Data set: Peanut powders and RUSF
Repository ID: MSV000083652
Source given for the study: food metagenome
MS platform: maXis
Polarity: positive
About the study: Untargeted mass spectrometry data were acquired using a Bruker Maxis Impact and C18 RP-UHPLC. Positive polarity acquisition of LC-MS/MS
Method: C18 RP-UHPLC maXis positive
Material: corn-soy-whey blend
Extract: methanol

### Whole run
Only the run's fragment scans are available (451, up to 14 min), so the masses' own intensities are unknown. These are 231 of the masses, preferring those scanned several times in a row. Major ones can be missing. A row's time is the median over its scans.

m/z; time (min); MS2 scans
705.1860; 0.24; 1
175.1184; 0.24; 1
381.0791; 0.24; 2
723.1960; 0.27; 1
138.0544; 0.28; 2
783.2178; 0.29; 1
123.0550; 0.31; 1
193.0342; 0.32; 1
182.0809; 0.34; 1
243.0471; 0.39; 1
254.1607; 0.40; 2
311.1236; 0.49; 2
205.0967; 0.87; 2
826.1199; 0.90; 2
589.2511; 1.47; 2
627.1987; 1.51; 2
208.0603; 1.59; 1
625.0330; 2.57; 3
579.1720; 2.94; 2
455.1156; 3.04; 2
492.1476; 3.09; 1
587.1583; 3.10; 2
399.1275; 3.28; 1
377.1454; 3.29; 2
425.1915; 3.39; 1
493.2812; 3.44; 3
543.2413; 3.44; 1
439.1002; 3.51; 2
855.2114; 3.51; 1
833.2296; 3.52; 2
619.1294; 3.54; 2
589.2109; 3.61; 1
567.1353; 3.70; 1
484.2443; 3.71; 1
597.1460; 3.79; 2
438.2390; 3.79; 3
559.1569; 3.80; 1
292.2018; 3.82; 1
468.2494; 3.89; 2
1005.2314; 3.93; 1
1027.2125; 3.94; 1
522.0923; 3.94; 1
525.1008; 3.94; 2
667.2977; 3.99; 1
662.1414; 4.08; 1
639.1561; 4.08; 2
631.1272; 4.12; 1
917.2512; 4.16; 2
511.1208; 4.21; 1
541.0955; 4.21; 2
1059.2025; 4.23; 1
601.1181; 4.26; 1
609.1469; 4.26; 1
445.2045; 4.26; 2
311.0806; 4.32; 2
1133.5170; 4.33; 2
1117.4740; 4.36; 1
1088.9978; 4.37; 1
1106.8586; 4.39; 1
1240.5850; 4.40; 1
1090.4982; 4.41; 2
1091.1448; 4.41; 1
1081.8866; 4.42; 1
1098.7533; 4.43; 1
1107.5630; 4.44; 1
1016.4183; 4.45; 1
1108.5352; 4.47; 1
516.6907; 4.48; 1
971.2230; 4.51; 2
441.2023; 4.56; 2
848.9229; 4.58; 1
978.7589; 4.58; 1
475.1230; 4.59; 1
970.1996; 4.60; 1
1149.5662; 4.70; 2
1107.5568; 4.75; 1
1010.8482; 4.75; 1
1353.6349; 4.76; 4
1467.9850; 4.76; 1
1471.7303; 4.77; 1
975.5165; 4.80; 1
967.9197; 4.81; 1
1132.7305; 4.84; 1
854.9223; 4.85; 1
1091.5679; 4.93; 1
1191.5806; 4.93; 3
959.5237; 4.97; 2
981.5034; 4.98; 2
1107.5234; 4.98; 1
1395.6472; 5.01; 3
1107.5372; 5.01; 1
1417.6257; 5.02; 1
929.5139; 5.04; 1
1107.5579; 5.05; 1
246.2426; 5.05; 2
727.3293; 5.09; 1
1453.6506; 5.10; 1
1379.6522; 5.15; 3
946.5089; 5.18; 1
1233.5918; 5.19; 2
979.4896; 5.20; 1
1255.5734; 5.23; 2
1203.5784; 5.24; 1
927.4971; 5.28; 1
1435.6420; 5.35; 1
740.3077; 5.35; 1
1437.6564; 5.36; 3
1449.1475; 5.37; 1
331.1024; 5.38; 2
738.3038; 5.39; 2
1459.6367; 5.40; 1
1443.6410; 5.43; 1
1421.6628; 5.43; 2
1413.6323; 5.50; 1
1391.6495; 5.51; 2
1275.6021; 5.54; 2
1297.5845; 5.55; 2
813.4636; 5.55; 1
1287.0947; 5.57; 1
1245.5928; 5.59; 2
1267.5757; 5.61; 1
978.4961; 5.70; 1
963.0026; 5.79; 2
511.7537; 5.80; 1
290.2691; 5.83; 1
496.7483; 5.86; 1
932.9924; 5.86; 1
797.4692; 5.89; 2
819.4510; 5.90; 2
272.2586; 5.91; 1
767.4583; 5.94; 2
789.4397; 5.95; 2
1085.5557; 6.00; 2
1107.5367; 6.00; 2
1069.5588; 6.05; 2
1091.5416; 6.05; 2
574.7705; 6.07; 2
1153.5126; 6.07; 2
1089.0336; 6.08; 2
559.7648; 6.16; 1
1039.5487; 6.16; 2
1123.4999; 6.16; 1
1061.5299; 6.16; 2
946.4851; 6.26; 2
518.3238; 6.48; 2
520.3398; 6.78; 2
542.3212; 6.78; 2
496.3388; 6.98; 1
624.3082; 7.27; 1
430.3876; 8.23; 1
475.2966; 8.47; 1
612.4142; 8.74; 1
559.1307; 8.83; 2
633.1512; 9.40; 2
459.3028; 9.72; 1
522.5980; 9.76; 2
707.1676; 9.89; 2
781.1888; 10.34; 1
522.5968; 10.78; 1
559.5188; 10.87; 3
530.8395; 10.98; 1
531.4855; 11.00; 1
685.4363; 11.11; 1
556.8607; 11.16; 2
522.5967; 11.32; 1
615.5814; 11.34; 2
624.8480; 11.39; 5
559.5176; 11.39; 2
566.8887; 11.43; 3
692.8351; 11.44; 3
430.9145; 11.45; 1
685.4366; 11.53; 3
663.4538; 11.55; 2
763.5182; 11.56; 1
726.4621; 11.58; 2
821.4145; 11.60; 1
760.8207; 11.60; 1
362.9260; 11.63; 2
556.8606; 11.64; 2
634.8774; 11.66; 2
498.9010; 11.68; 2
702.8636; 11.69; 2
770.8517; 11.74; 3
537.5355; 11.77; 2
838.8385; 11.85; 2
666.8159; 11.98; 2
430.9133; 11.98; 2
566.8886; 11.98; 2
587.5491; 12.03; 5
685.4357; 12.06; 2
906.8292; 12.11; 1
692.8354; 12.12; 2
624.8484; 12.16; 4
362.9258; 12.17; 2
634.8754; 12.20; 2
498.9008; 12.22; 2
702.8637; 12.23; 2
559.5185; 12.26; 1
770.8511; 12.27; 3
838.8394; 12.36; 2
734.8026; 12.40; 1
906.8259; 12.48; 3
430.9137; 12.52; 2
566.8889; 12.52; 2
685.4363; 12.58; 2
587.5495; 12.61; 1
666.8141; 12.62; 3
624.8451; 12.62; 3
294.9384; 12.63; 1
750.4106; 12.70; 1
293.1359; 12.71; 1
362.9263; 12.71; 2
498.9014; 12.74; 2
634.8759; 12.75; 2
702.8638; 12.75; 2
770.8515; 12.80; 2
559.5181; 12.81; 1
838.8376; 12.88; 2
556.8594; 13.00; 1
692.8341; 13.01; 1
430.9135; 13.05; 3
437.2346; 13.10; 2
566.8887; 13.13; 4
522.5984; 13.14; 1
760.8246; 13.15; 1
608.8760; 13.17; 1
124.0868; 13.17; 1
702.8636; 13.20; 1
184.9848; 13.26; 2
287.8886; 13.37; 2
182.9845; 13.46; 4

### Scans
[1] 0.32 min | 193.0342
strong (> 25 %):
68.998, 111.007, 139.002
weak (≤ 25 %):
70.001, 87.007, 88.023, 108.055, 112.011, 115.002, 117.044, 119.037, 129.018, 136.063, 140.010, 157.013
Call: [M+H]+ of Citric acid (C6H8O7); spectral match. O=C(O)CC(O)(CC(=O)O)C(=O)O.
Assigned peaks: 68.998: C3HO2+; 87.007: C3H3O3+; 111.007: C5H3O3+; 129.018: C5H5O4+ (CH2O2 + H2O lost)

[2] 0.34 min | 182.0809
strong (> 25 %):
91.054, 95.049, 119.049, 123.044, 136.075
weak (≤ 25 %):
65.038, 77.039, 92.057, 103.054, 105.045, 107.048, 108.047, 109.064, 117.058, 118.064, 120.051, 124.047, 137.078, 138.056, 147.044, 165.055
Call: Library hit: Tyrosine; C9H11NO3; [M+H]+; NC(Cc1ccc(O)cc1)C(=O)O.
Assigned peaks: 65.038: C5H5+; 77.039: C6H5+ phenyl; 91.054: C7H7+ benzyl/tropylium; 95.049: C6H7O+ (C3H5NO2 lost); 103.054: C8H7+ (CH5NO3 lost); 107.048: C7H7O+ hydroxybenzyl; 109.064: C7H9O+ (C2H3NO2 lost); 118.064: C8H8N+ (CH2O2 + H2O lost); 119.049: C8H7O+ (CH5NO2 lost); 123.044: C7H7O2+ (C2H5NO lost); 136.075: C8H10NO+ tyrosine immonium; 147.044: C9H7O2+ (H2O + NH3 lost); 165.055: C9H9O3+ (NH3 lost)

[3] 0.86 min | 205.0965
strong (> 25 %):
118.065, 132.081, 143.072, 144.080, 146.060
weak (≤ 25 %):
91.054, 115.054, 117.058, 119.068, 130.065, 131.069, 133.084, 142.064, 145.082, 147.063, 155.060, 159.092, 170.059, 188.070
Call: [M+H]+ of Tryptophan (C11H12N2O2); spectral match. NC(Cc1c[nH]c2ccccc12)C(=O)O.
Assigned peaks: 91.054: C7H7+; 115.054: C9H7+ (C2H6N2O2 lost); 117.058: C8H7N+•; 118.065: C8H8N+ (C3H5NO2 lost); 130.065: C9H8N+ indolylmethyl (quinolinium); 132.081: C9H10N+ (C2H3NO2 lost); 142.064: C10H8N+ (CH5NO2 lost); 143.072: C10H9N+•; 144.080: C10H10N+ (CH3NO2 lost); 146.060: C9H8NO+ (C2H5NO lost); 159.092: C10H11N2+ tryptophan immonium; 170.059: C11H8NO+ (H2O + NH3 lost); 188.070: C11H10NO2+ (NH3 lost)

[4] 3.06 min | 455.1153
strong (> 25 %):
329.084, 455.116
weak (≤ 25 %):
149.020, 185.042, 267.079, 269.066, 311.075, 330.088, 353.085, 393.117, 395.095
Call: Level 2: Licoagroside B | C18H24O12 | [M+Na]+ | Cc1occc(=O)c1OC1OC(COC(=O)CC(C)(O)CC(=O)O)C(O)C(O)C1O Stereochemistry is not determined.
Assigned peaks: 149.020: C6H6NaO3+; 185.042: C6H10NaO5+; 269.066: C12H13O7+; 311.075: C14H15O8+; 329.084: C12H18NaO9+; 455.116: C18H24NaO12+ (precursor)

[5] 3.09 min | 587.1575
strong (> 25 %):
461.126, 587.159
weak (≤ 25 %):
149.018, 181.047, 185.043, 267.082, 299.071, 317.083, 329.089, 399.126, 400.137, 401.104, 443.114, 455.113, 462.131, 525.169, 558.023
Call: Likely Cc1occc(=O)c1OC1OC(COC(=O)CC(C)(O)CC(=O)O)C(O)C(O)C1OC1OCC(O)(CO)C1O or a close isomer (C23H32O16, [M+Na]+). (p = 0.70).
Assigned peaks: 181.047: C7H10NaO4+; 317.083: C11H18NaO9+; 401.104: C15H22NaO11+; 443.114: C17H24NaO12+; 455.113: C18H24NaO12+; 587.159: C23H32NaO16+ (precursor)

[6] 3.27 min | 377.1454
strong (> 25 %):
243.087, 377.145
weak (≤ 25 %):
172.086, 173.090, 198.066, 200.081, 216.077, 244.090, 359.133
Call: Putatively Riboflavin (C17H20N4O6, [M+H]+): Cc1cc2nc3c(=O)[nH]c(=O)nc-3n(CC(O)C(O)C(O)CO)c2cc1C A positional isomer or stereoisomer could give the same spectrum.
Assigned peaks: 172.086: C10H10N3+; 198.066: C11H8N3O+; 200.081: C11H10N3O+; 243.087: C12H11N4O2+; 359.133: C17H19N4O5+ (H2O lost); 377.145: C17H21N4O6+ (precursor)

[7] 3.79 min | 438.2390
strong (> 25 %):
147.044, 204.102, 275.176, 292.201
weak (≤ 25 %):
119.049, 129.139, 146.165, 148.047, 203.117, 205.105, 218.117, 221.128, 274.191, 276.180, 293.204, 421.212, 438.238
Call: [M+H]+ of Dicoumaroyl Spermidine (C25H31N3O4); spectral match. c1cc(C=CC(=O)NCCCNCCCCNC(=O)C=Cc2ccc(O)cc2)ccc1O.
Assigned peaks: 119.049: C8H7O+; 129.139: C7H17N2+; 146.165: C7H20N3+; 147.044: C9H7O2+ coumaroyl acylium; 203.117: C12H15N2O+; 204.102: C12H14NO2+; 221.128: C12H17N2O2+; 274.191: C16H24N3O+; 275.176: C16H23N2O2+; 292.201: C16H26N3O2+; 421.212: C25H29N2O4+ (NH3 lost); 438.238: C25H32N3O4+ (precursor)

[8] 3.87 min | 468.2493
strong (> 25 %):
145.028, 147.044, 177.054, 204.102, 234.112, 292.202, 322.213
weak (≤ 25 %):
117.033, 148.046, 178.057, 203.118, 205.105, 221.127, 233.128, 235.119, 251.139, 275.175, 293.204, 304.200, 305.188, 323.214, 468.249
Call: Tentatively COc1cc(C=CC(=O)NCCCCN(CCCN)C(=O)C=Cc2ccc(O)cc2)ccc1O or a related isomer (C26H33N3O5, [M+H]+). (p = 0.53). Class: Cinnamic acids and derivatives.
Assigned peaks: 145.028: C9H5O2+; 147.044: C9H7O2+; 177.054: C10H9O3+; 204.102: C12H14NO2+; 221.127: C12H17N2O2+; 233.128: C13H17N2O2+; 234.112: C13H16NO3+; 251.139: C13H19N2O3+; 275.175: C16H23N2O2+; 292.202: C16H26N3O2+; 305.188: C20H23N3+•; 322.213: C17H28N3O3+; 468.249: C26H34N3O5+ (precursor)
Candidates for C26H33N3O5 [M+H]+, with the chance of each: COc1cc(C=CC(=O)NCCCCN(CCCN)C(=O)C=Cc2ccc(O)cc2)ccc1O (12%); COc1cc(C=CC(=O)NCCCCNCCCNC(=O)C=Cc2ccc(O)cc2)ccc1O (11%); COc1cc(C=CC(=O)N(CCCCN)CCCNC(=O)C=Cc2ccc(O)cc2)ccc1O (10%); COc1cc(C=CC(=O)NCCCNCCCCNC(=O)C=Cc2ccc(O)cc2)ccc1O (5%); not listed (62%)

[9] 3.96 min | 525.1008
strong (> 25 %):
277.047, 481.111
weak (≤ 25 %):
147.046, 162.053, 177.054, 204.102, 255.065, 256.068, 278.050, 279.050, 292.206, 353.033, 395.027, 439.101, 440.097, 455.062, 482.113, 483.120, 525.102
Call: Likely Malonyldaidzin, O=C(O)CC(=O)OCC1OC(Oc2ccc3c(=O)c(-c4ccc(O)cc4)coc3c2)C(O)C(O)C1O or a close isomer (C24H22O12, [M+Na]+). (p = 0.83).
Assigned peaks: 255.065: C15H11O4+; 277.047: C15H10NaO4+; 481.111: C23H22NaO10+ (CO2 lost); 525.102: C24H22NaO12+ (precursor)
Candidates for C24H22O12 [M+Na]+, with the chance of each: Malonyldaidzin, O=C(O)CC(=O)OCC1OC(Oc2ccc3c(=O)c(-c4ccc(O)cc4)coc3c2)C(O)C(O)C1O (43%); O=C(O)CC(=O)OCC1OC(Oc2cc(O)c3c(=O)c(-c4ccccc4)coc3c2)C(O)C(O)C1O (7%); not listed (50%)

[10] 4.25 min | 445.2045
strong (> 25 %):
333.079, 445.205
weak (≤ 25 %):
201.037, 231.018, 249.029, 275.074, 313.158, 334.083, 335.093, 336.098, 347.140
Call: Tentatively 1-Octen-3-yl primeveroside, C=CC(CCCCC)OC1OC(COC2OCC(O)C(O)C2O)C(O)C(O)C1O or a related isomer (C19H34O10, [M+Na]+). (p = 0.63).
Assigned peaks: 275.074: C9H16NaO8+; 333.079: C11H18NaO10+; 335.093: C11H20NaO10+; 445.205: C19H34NaO10+ (precursor)
Candidates for C19H34O10 [M+Na]+, with the chance of each: 1-Octen-3-yl primeveroside, C=CC(CCCCC)OC1OC(COC2OCC(O)C(O)C2O)C(O)C(O)C1O (34%); not listed (66%)

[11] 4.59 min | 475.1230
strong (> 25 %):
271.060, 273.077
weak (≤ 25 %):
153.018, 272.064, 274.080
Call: Likely Apigenin 7-O-(6''-O-acetylglucoside), CC(=O)OCC1OC(Oc2cc(O)c3c(=O)cc(-c4ccc(O)cc4)oc3c2)C(O)C(O)C1O or a close isomer (C23H22O11, [M+H]+). (p = 0.72).
Assigned peaks: 153.018: C7H5O4+; 271.060: C15H11O5+

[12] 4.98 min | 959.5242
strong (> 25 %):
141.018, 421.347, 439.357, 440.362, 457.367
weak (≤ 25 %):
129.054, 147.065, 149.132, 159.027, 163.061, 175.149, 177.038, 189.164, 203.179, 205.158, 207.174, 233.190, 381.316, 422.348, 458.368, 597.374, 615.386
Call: Tentatively CC1OC(OC2C(OC3C(OC4CCC5(C)C(CCC6(C)C5CC=C5C7CC(C)(CO)CC(O)C7(C)CCC56C)C4(C)CO)OC(C(=O)O)C(O)C3O)OC(CO)C(O)C2O)C(O)C(O)C1O or a related isomer (C48H78O19, [M+H]+). (p = 0.53).
Assigned peaks: 129.054: C6H9O3+; 141.018: C6H5O4+; 147.065: C6H11O4+; 149.132: C11H17+; 175.149: C13H19+; 177.038: C6H9O6+; 189.164: C14H21+; 203.179: C15H23+; 205.158: C14H21O+; 207.174: C14H23O+; 233.190: C16H25O+; 381.316: C27H41O+; 421.347: C30H45O+; 439.357: C30H47O2+; 457.367: C30H49O3+; 615.386: C36H55O8+
Candidates for C48H78O19 [M+H]+, with the chance of each: CC1OC(OC2C(OC3C(OC4CCC5(C)C(CCC6(C)C5CC=C5C7CC(C)(CO)CC(O)C7(C)CCC56C)C4(C)CO)OC(C(=O)O)C(O)C3O)OC(CO)C(O)C2O)C(O)C(O)C1O (26%); soyasaponin A3, CC1OC(OC2C(OC3C(OC4CCC5(C)C(CCC6(C)C5CC=C5C7CC(C)(C)C(O)C(O)C7(C)CCC56C)C4(C)CO)OC(C(=O)O)C(O)C3O)OC(CO)C(O)C2O)C(O)C(O)C1O (11%); CC1OC(OC2C(OC3C(OC4CCC5(C)C(CCC6(C)C5CC=C5C7CC(C)(CO)C(C)C(O)C7(C)CCC56C)C4CO)OC(C(=O)O)C(O)C3O)OC(CO)C(O)C2O)C(O)C(O)C1O (5%); not listed (58%)

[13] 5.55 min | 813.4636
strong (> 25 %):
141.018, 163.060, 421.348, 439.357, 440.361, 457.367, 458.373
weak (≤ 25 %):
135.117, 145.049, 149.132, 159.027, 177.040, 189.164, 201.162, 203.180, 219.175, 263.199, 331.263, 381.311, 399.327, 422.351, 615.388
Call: Tentatively Kudzusaponin SA1, CC1(C)CC2C3=CCC4C5(C)CCC(OC6OC(C(=O)O)C(O)C(O)C6OC6OC(CO)C(O)C(O)C6O)C(C)(CO)C5CCC4(C)C3(C)CCC2(C)C(O)C1O or a related isomer (C42H68O15, [M+H]+). (p = 0.52).
Assigned peaks: 135.117: C10H15+; 141.018: C6H5O4+; 145.049: C6H9O4+; 149.132: C11H17+; 159.027: C6H7O5+; 163.060: C6H11O5+; 177.040: C6H9O6+; 189.164: C14H21+; 219.175: C15H23O+; 263.199: C17H27O2+; 331.263: C22H35O2+; 399.327: C27H43O2+; 439.357: C30H47O2+; 457.367: C30H49O3+; 615.388: C36H55O8+
Candidates for C42H68O15 [M+H]+, with the chance of each: Kudzusaponin SA1, CC1(C)CC2C3=CCC4C5(C)CCC(OC6OC(C(=O)O)C(O)C(O)C6OC6OC(CO)C(O)C(O)C6O)C(C)(CO)C5CCC4(C)C3(C)CCC2(C)C(O)C1O (35%); CC1(CO)CCC2(CO)C(O)CC3(C)C(=CCC4C5(C)CCC(OC6OC(C(=O)O)C(O)C(OC7OC(CO)C(O)C(O)C7O)C6O)C(C)(C)C5CCC43C)C2C1 (4%); CC1(CO)CC(O)C2(C)CCC3(C)C(=CCC4C5(C)CCC(OC6OC(C(=O)O)C(O)C(O)C6OC6OC(CO)C(O)C(O)C6O)C(C)(CO)C5CCC43C)C2C1 (4%); not listed (57%)

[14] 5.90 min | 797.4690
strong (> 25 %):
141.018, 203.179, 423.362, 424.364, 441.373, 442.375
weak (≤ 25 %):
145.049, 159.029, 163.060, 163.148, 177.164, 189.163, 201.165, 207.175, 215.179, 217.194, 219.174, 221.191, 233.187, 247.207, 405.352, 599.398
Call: Tentatively Soyasaponin III, CC1(C)CC(O)C2(C)CCC3(C)C(=CCC4C5(C)CCC(OC6OC(C(=O)O)C(O)C(O)C6OC6OC(CO)C(O)C(O)C6O)C(C)(CO)C5CCC43C)C2C1 or a related isomer (C42H68O14, [M+H]+). (p = 0.69).
Assigned peaks: 141.018: C6H5O4+; 145.049: C6H9O4+; 159.029: C6H7O5+; 163.060: C6H11O5+; 163.148: C12H19+; 177.164: C13H21+; 189.163: C14H21+; 203.179: C15H23+; 215.179: C16H23+; 217.194: C16H25+; 219.174: C15H23O+; 221.191: C15H25O+; 405.352: C30H45+; 423.362: C30H47O+; 441.373: C30H49O2+; 599.398: C29H59O12+

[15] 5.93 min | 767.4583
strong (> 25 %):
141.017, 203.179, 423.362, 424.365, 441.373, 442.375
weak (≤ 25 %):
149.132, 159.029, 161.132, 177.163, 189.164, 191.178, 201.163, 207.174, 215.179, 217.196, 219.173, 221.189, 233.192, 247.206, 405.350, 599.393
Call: Likely Soyasaponin IV, CC1(C)CC(O)C2(C)CCC3(C)C(=CCC4C5(C)CCC(OC6OC(C(=O)O)C(O)C(O)C6OC6OCC(O)C(O)C6O)C(C)(CO)C5CCC43C)C2C1 or a close isomer (C41H66O13, [M+H]+). (p = 0.85).
Assigned peaks: 141.017: C6H5O4+; 149.132: C11H17+; 159.029: C6H7O5+; 161.132: C12H17+; 177.163: C13H21+; 189.164: C14H21+; 191.178: C14H23+; 201.163: C15H21+; 203.179: C15H23+; 207.174: C14H23O+; 215.179: C16H23+; 217.196: C16H25+; 219.173: C15H23O+; 221.189: C15H25O+; 247.206: C17H27O+; 405.350: C30H45+; 423.362: C30H47O+; 441.373: C30H49O2+; 599.393: C36H55O7+
Candidates for C41H66O13 [M+H]+, with the chance of each: Soyasaponin IV, CC1(C)CC(O)C2(C)CCC3(C)C(=CCC4C5(C)CCC(OC6OC(C(=O)O)C(O)C(O)C6OC6OCC(O)C(O)C6O)C(C)(CO)C5CCC43C)C2C1 (31%); CC1(C)CC(O)C2(C)CCC3(C)C(=CCC4C5(C)CCC(OC6OC(C(=O)O)C(O)C(O)C6OC6OC(CO)C(O)C6O)C(C)(CO)C5CCC43C)C2C1 (5%); not listed (64%)

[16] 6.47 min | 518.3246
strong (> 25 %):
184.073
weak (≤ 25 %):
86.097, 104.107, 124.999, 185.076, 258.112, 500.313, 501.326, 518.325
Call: lysophosphatidylcholine; LPC 18:3; C26H48NO7P; [M+H]+.
Assigned peaks: 104.107: C5H14NO+; 124.999: C2H6O4P+; 184.073: C5H15NO4P+; 500.313: C26H47NO6P+ (H2O lost); 518.325: C26H49NO7P+ (precursor)

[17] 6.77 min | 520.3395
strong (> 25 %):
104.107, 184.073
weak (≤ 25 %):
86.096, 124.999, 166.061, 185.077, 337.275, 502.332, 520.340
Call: lysophosphatidylcholine; LPC 18:2; C26H50NO7P; [M+H]+.
Assigned peaks: 86.096: C5H12N+; 104.107: C5H14NO+; 124.999: C2H6O4P+; 184.073: C5H15NO4P+; 520.340: C26H51NO7P+ (precursor)

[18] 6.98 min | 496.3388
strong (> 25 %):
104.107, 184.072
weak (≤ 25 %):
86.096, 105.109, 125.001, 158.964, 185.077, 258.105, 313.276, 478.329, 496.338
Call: Fragments are those of a lysophosphatidylcholine. Mass fits LPC 16:0, C24H50NO7P, as [M+H]+.
Assigned peaks: 86.096: C5H12N+; 104.107: C5H14NO+; 184.072: C5H15NO4P+; 478.329: C24H49NO6P+ (H2O lost); 496.338: C24H51NO7P+ (precursor)

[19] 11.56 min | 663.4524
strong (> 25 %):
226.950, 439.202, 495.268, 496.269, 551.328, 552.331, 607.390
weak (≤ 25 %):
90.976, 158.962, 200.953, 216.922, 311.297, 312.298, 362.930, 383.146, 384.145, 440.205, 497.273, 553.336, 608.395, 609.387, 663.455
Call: Neutral formula C42H63O4P ([M+H]+); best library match Tris(2,4-di-tert-butylphenyl)phosphate, SMILES CC(C)(C)c1ccc(OP(=O)(Oc2ccc(C(C)(C)C)cc2C(C)(C)C)Oc2ccc(C(C)(C)C)cc2C(C)(C)C)c(C(C)(C)C)c1.
Assigned peaks: 439.202: C26H32O4P+; 551.328: C34H48O4P+; 607.390: C38H56O4P+ (C4H8 lost); 663.455: C42H64O4P+ (precursor)

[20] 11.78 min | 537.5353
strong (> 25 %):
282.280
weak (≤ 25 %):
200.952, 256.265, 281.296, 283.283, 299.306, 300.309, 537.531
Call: Tentatively N-[2-(hexadecanoylamino)ethyl]hexadecanamide, CCCCCCCCCCCCCCCC(=O)NCCNC(=O)CCCCCCCCCCCCCCC or a related isomer (C34H68N2O2, [M+H]+). (p = 0.66). Class: Fatty Acyls. A better scan would help confirm this.
Assigned peaks: 282.280: C18H36NO+; 299.306: C18H39N2O+; 537.531: C34H69N2O2+ (precursor)

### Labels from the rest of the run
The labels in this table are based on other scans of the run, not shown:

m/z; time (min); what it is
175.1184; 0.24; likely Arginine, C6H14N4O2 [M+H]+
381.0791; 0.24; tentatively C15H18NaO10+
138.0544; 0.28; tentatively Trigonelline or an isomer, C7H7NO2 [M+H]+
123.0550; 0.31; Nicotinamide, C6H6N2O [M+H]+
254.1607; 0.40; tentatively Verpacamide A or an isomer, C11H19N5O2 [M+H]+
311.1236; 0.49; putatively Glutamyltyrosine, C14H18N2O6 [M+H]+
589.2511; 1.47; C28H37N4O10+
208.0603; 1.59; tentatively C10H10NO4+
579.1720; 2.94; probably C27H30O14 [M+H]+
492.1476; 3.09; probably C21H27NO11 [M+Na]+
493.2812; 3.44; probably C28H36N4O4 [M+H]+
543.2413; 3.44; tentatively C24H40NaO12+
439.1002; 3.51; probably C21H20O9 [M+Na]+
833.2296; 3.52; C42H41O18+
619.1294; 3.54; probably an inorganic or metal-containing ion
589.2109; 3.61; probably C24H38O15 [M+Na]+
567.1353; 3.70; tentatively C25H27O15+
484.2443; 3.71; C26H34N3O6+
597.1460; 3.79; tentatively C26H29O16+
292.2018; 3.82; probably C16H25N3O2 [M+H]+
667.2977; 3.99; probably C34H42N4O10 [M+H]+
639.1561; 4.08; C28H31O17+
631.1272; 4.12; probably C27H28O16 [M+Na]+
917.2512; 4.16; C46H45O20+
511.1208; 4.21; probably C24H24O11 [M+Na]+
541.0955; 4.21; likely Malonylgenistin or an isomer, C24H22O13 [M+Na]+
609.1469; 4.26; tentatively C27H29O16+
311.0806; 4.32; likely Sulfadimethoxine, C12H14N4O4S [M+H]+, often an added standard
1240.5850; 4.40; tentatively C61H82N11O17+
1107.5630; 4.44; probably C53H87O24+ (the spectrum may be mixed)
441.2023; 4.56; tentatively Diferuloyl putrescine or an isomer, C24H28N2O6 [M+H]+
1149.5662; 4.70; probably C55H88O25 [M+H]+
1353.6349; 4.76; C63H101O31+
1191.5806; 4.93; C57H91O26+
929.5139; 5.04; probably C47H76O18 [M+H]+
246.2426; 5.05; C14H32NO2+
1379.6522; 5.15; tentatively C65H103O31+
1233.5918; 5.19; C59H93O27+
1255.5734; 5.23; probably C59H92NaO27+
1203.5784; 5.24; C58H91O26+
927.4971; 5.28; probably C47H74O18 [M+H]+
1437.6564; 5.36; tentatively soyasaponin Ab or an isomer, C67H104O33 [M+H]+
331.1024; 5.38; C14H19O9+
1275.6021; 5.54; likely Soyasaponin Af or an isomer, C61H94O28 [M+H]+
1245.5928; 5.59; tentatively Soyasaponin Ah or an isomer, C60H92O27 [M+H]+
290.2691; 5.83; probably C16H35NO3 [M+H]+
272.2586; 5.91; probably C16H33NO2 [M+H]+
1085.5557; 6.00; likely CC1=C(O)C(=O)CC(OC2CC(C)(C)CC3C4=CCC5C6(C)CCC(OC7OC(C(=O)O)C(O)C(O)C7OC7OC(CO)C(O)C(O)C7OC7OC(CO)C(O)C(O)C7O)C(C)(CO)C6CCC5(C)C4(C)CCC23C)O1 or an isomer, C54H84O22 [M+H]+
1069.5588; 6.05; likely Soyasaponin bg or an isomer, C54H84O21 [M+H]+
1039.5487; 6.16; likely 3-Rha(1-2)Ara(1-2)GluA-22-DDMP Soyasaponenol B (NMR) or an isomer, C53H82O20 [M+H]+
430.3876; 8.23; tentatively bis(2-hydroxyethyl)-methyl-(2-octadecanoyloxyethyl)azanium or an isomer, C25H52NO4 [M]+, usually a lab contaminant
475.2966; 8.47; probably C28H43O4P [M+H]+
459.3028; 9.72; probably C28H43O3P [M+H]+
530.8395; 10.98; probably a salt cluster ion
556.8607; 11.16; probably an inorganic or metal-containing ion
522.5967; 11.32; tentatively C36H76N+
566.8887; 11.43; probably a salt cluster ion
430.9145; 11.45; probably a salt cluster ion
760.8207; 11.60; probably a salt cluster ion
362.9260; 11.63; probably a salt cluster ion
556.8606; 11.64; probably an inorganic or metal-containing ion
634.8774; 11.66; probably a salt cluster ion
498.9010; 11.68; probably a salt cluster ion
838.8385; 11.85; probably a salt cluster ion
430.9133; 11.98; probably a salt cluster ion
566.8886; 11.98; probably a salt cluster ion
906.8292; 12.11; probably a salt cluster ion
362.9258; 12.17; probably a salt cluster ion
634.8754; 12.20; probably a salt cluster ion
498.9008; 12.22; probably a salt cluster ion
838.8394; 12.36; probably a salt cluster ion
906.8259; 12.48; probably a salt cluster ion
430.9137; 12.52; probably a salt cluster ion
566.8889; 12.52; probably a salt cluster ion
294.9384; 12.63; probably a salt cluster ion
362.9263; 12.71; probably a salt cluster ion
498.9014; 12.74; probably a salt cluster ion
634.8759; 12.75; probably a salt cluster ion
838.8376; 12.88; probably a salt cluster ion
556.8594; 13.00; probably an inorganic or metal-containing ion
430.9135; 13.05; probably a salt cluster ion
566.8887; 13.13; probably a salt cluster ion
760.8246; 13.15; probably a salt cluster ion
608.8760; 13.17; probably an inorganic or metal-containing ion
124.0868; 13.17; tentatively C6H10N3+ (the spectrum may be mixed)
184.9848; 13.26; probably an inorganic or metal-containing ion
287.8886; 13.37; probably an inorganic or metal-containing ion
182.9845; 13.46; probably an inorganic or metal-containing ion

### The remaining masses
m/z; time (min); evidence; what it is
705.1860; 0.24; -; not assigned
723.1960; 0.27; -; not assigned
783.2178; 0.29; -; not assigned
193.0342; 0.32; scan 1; putatively Citric acid, C6H8O7 [M+H]+
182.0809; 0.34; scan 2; putatively Tyrosine, C9H11NO3 [M+H]+
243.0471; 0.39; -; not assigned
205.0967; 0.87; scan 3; putatively Tryptophan, C11H12N2O2 [M+H]+
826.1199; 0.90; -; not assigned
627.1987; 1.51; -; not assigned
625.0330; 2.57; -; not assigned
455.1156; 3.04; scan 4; putatively Licoagroside B or an isomer, C18H24O12 [M+Na]+
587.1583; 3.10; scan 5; likely Cc1occc(=O)c1OC1OC(COC(=O)CC(C)(O)CC(=O)O)C(O)C(O)C1OC1OCC(O)(CO)C1O or an isomer, C23H32O16 [M+Na]+
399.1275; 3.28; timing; probably [M+Na]+ of the molecule that gives 377.1454 (putatively Riboflavin)
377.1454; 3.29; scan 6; putatively Riboflavin, C17H20N4O6 [M+H]+
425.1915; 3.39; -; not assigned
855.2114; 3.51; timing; probably [2M+Na]+ of the molecule that gives 439.1002 (C21H20O9)
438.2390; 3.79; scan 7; putatively Dicoumaroyl Spermidine, C25H31N3O4 [M+H]+
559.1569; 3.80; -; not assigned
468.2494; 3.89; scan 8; tentatively COc1cc(C=CC(=O)NCCCCN(CCCN)C(=O)C=Cc2ccc(O)cc2)ccc1O or an isomer, C26H33N3O5 [M+H]+
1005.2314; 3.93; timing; probably [2M+H]+ of the molecule that gives 525.1008 (likely Malonyldaidzin or an isomer)
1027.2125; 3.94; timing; probably [2M+Na]+ of the molecule that gives 525.1008 (likely Malonyldaidzin or an isomer)
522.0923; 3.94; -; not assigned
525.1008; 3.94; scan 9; likely Malonyldaidzin or an isomer, C24H22O12 [M+Na]+
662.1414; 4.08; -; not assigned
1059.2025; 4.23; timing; probably [2M+Na]+ of the molecule that gives 541.0955 (likely Malonylgenistin or an isomer)
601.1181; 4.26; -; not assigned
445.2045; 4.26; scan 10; tentatively 1-Octen-3-yl primeveroside or an isomer, C19H34O10 [M+Na]+
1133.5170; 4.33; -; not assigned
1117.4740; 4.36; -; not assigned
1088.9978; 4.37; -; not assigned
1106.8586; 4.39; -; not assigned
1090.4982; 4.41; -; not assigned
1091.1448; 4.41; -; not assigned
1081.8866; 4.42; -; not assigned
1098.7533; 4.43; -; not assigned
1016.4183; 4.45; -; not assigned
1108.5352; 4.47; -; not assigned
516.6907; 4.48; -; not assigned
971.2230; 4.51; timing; probably [2M+Na]+ of the molecule that gives 475.1230 (likely Apigenin 7-O-(6''-O-acetylglucoside) or an isomer)
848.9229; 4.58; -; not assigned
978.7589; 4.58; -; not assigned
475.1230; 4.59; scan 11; likely Apigenin 7-O-(6''-O-acetylglucoside) or an isomer, C23H22O11 [M+H]+
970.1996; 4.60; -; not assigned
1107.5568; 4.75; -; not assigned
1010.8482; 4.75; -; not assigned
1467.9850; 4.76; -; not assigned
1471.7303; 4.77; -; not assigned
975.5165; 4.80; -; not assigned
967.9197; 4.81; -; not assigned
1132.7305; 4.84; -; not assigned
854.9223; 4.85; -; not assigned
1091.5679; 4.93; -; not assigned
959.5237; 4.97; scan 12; tentatively CC1OC(OC2C(OC3C(OC4CCC5(C)C(CCC6(C)C5CC=C5C7CC(C)(CO)CC(O)C7(C)CCC56C)C4(C)CO)OC(C(=O)O)C(O)C3O)OC(CO)C(O)C2O)C(O)C(O)C1O or an isomer, C48H78O19 [M+H]+
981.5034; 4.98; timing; probably [M+Na]+ of the molecule that gives 959.5237 (C48H78O19)
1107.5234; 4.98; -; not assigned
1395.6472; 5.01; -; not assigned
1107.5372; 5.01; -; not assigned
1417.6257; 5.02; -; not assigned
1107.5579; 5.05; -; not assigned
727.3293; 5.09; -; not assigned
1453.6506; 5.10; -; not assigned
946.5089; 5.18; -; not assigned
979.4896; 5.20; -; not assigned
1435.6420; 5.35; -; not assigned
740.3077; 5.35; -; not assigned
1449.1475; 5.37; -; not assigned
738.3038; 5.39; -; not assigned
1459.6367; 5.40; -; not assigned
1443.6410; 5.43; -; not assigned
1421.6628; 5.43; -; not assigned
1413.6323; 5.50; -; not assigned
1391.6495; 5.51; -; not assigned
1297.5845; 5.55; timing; probably [M+Na]+ of the molecule that gives 1275.6021 (likely Soyasaponin Af or an isomer)
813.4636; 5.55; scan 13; tentatively Kudzusaponin SA1 or an isomer, C42H68O15 [M+H]+
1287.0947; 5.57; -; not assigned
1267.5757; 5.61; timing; probably [M+Na]+ of the molecule that gives 1245.5928 (tentatively Soyasaponin Ah or an isomer)
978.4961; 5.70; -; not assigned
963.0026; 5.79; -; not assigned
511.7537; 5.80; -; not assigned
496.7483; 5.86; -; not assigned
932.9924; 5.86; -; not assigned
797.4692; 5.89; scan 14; tentatively Soyasaponin III or an isomer, C42H68O14 [M+H]+
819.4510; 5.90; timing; probably [M+Na]+ of the molecule that gives 797.4692 (tentatively Soyasaponin III or an isomer)
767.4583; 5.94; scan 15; likely Soyasaponin IV or an isomer, C41H66O13 [M+H]+
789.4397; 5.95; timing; probably [M+Na]+ of the molecule that gives 767.4583 (likely Soyasaponin IV or an isomer)
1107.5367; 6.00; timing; probably [M+Na]+ of the molecule that gives 1085.5557 (C54H84O22)
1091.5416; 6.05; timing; probably [M+Na]+ of the molecule that gives 1069.5588 (likely Soyasaponin bg or an isomer)
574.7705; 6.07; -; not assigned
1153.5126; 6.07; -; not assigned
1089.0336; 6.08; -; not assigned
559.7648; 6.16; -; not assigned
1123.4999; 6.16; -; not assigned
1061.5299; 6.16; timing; probably [M+Na]+ of the molecule that gives 1039.5487 (C53H82O20)
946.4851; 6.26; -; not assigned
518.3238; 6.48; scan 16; LPC 18:3, C26H48NO7P [M+H]+
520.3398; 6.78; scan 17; LPC 18:2, C26H50NO7P [M+H]+
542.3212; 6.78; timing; probably [M+Na]+ of the molecule that gives 520.3398 (LPC 18:2)
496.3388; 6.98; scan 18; LPC 16:0, C24H50NO7P [M+H]+
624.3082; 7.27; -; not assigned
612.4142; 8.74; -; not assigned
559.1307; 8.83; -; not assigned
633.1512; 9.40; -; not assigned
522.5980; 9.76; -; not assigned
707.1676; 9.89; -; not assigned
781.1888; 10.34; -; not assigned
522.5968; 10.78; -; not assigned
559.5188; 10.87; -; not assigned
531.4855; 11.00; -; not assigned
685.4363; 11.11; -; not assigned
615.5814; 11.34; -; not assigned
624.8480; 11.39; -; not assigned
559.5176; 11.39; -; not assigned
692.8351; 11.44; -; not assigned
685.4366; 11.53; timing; probably [M+Na]+ of the molecule that gives 663.4538 (putatively Tris(2,4-di-tert-butylphenyl)phosphate), usually a lab contaminant
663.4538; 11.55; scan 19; putatively Tris(2,4-di-tert-butylphenyl)phosphate, C42H63O4P [M+H]+, usually a lab contaminant
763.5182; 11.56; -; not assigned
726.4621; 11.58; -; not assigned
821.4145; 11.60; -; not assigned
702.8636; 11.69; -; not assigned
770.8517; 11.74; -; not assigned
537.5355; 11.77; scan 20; tentatively N-[2-(hexadecanoylamino)ethyl]hexadecanamide or an isomer, C34H68N2O2 [M+H]+, usually a lab contaminant
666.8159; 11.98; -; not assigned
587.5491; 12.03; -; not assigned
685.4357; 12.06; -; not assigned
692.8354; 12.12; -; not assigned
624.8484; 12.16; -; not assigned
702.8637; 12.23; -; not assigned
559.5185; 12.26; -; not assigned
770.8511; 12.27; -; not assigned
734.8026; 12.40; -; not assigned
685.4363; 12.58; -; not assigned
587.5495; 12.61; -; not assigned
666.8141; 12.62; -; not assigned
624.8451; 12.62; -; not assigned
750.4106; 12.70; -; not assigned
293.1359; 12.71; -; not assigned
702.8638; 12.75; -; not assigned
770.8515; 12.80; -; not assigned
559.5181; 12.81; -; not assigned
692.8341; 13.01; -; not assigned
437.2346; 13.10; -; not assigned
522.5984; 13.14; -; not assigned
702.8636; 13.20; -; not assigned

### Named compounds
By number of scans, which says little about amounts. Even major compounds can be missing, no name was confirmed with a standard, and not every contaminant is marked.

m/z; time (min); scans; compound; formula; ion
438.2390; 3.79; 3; putatively Dicoumaroyl Spermidine; C25H31N3O4; [M+H]+
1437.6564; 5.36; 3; tentatively soyasaponin Ab or an isomer; C67H104O33; [M+H]+
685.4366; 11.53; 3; putatively Tris(2,4-di-tert-butylphenyl)phosphate, usually a lab contaminant; C42H63O4P; probably [M+Na]+
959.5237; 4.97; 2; tentatively CC1OC(OC2C(OC3C(OC4CCC5(C)C(CCC6(C)C5CC=C5C7CC(C)(CO)CC(O)C7(C)CCC56C)C4(C)CO)OC(C(=O)O)C(O)C3O)OC(CO)C(O)C2O)C(O)C(O)C1O or an isomer; C48H78O19; [M+H]+
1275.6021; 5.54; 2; likely Soyasaponin Af or an isomer; C61H94O28; [M+H]+
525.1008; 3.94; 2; likely Malonyldaidzin or an isomer; C24H22O12; [M+Na]+
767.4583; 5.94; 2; likely Soyasaponin IV or an isomer; C41H66O13; [M+H]+
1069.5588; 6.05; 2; likely Soyasaponin bg or an isomer; C54H84O21; [M+H]+
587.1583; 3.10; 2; likely Cc1occc(=O)c1OC1OC(COC(=O)CC(C)(O)CC(=O)O)C(O)C(O)C1OC1OCC(O)(CO)C1O or an isomer; C23H32O16; [M+Na]+
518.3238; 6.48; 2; LPC 18:3; C26H48NO7P; [M+H]+
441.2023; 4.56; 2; tentatively Diferuloyl putrescine or an isomer; C24H28N2O6; [M+H]+
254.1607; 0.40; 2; tentatively Verpacamide A or an isomer; C11H19N5O2; [M+H]+
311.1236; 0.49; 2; putatively Glutamyltyrosine; C14H18N2O6; [M+H]+
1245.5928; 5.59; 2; tentatively Soyasaponin Ah or an isomer; C60H92O27; [M+H]+
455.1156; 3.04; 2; putatively Licoagroside B or an isomer; C18H24O12; [M+Na]+
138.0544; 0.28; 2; tentatively Trigonelline or an isomer; C7H7NO2; [M+H]+
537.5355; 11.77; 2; tentatively N-[2-(hexadecanoylamino)ethyl]hexadecanamide or an isomer, usually a lab contaminant; C34H68N2O2; [M+H]+
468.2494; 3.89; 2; tentatively COc1cc(C=CC(=O)NCCCCN(CCCN)C(=O)C=Cc2ccc(O)cc2)ccc1O or an isomer; C26H33N3O5; [M+H]+
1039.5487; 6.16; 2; likely 3-Rha(1-2)Ara(1-2)GluA-22-DDMP Soyasaponenol B (NMR) or an isomer; C53H82O20; [M+H]+
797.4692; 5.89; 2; tentatively Soyasaponin III or an isomer; C42H68O14; [M+H]+
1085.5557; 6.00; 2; likely CC1=C(O)C(=O)CC(OC2CC(C)(C)CC3C4=CCC5C6(C)CCC(OC7OC(C(=O)O)C(O)C(O)C7OC7OC(CO)C(O)C(O)C7OC7OC(CO)C(O)C(O)C7O)C(C)(CO)C6CCC5(C)C4(C)CCC23C)O1 or an isomer; C54H84O22; [M+H]+
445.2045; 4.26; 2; tentatively 1-Octen-3-yl primeveroside or an isomer; C19H34O10; [M+Na]+
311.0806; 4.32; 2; likely Sulfadimethoxine, often an added standard; C12H14N4O4S; [M+H]+
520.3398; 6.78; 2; LPC 18:2; C26H50NO7P; [M+H]+
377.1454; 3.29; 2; putatively Riboflavin; C17H20N4O6; [M+H]+
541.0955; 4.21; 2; likely Malonylgenistin or an isomer; C24H22O13; [M+Na]+
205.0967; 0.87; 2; putatively Tryptophan; C11H12N2O2; [M+H]+
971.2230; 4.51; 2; likely Apigenin 7-O-(6''-O-acetylglucoside) or an isomer; C23H22O11; probably [2M+Na]+
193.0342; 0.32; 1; putatively Citric acid; C6H8O7; [M+H]+
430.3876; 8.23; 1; tentatively bis(2-hydroxyethyl)-methyl-(2-octadecanoyloxyethyl)azanium or an isomer, usually a lab contaminant; C25H52NO4; [M]+
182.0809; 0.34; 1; putatively Tyrosine; C9H11NO3; [M+H]+
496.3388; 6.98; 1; LPC 16:0; C24H50NO7P; [M+H]+
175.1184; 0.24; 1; likely Arginine; C6H14N4O2; [M+H]+
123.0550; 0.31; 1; Nicotinamide; C6H6N2O; [M+H]+
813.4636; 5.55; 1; tentatively Kudzusaponin SA1 or an isomer; C42H68O15; [M+H]+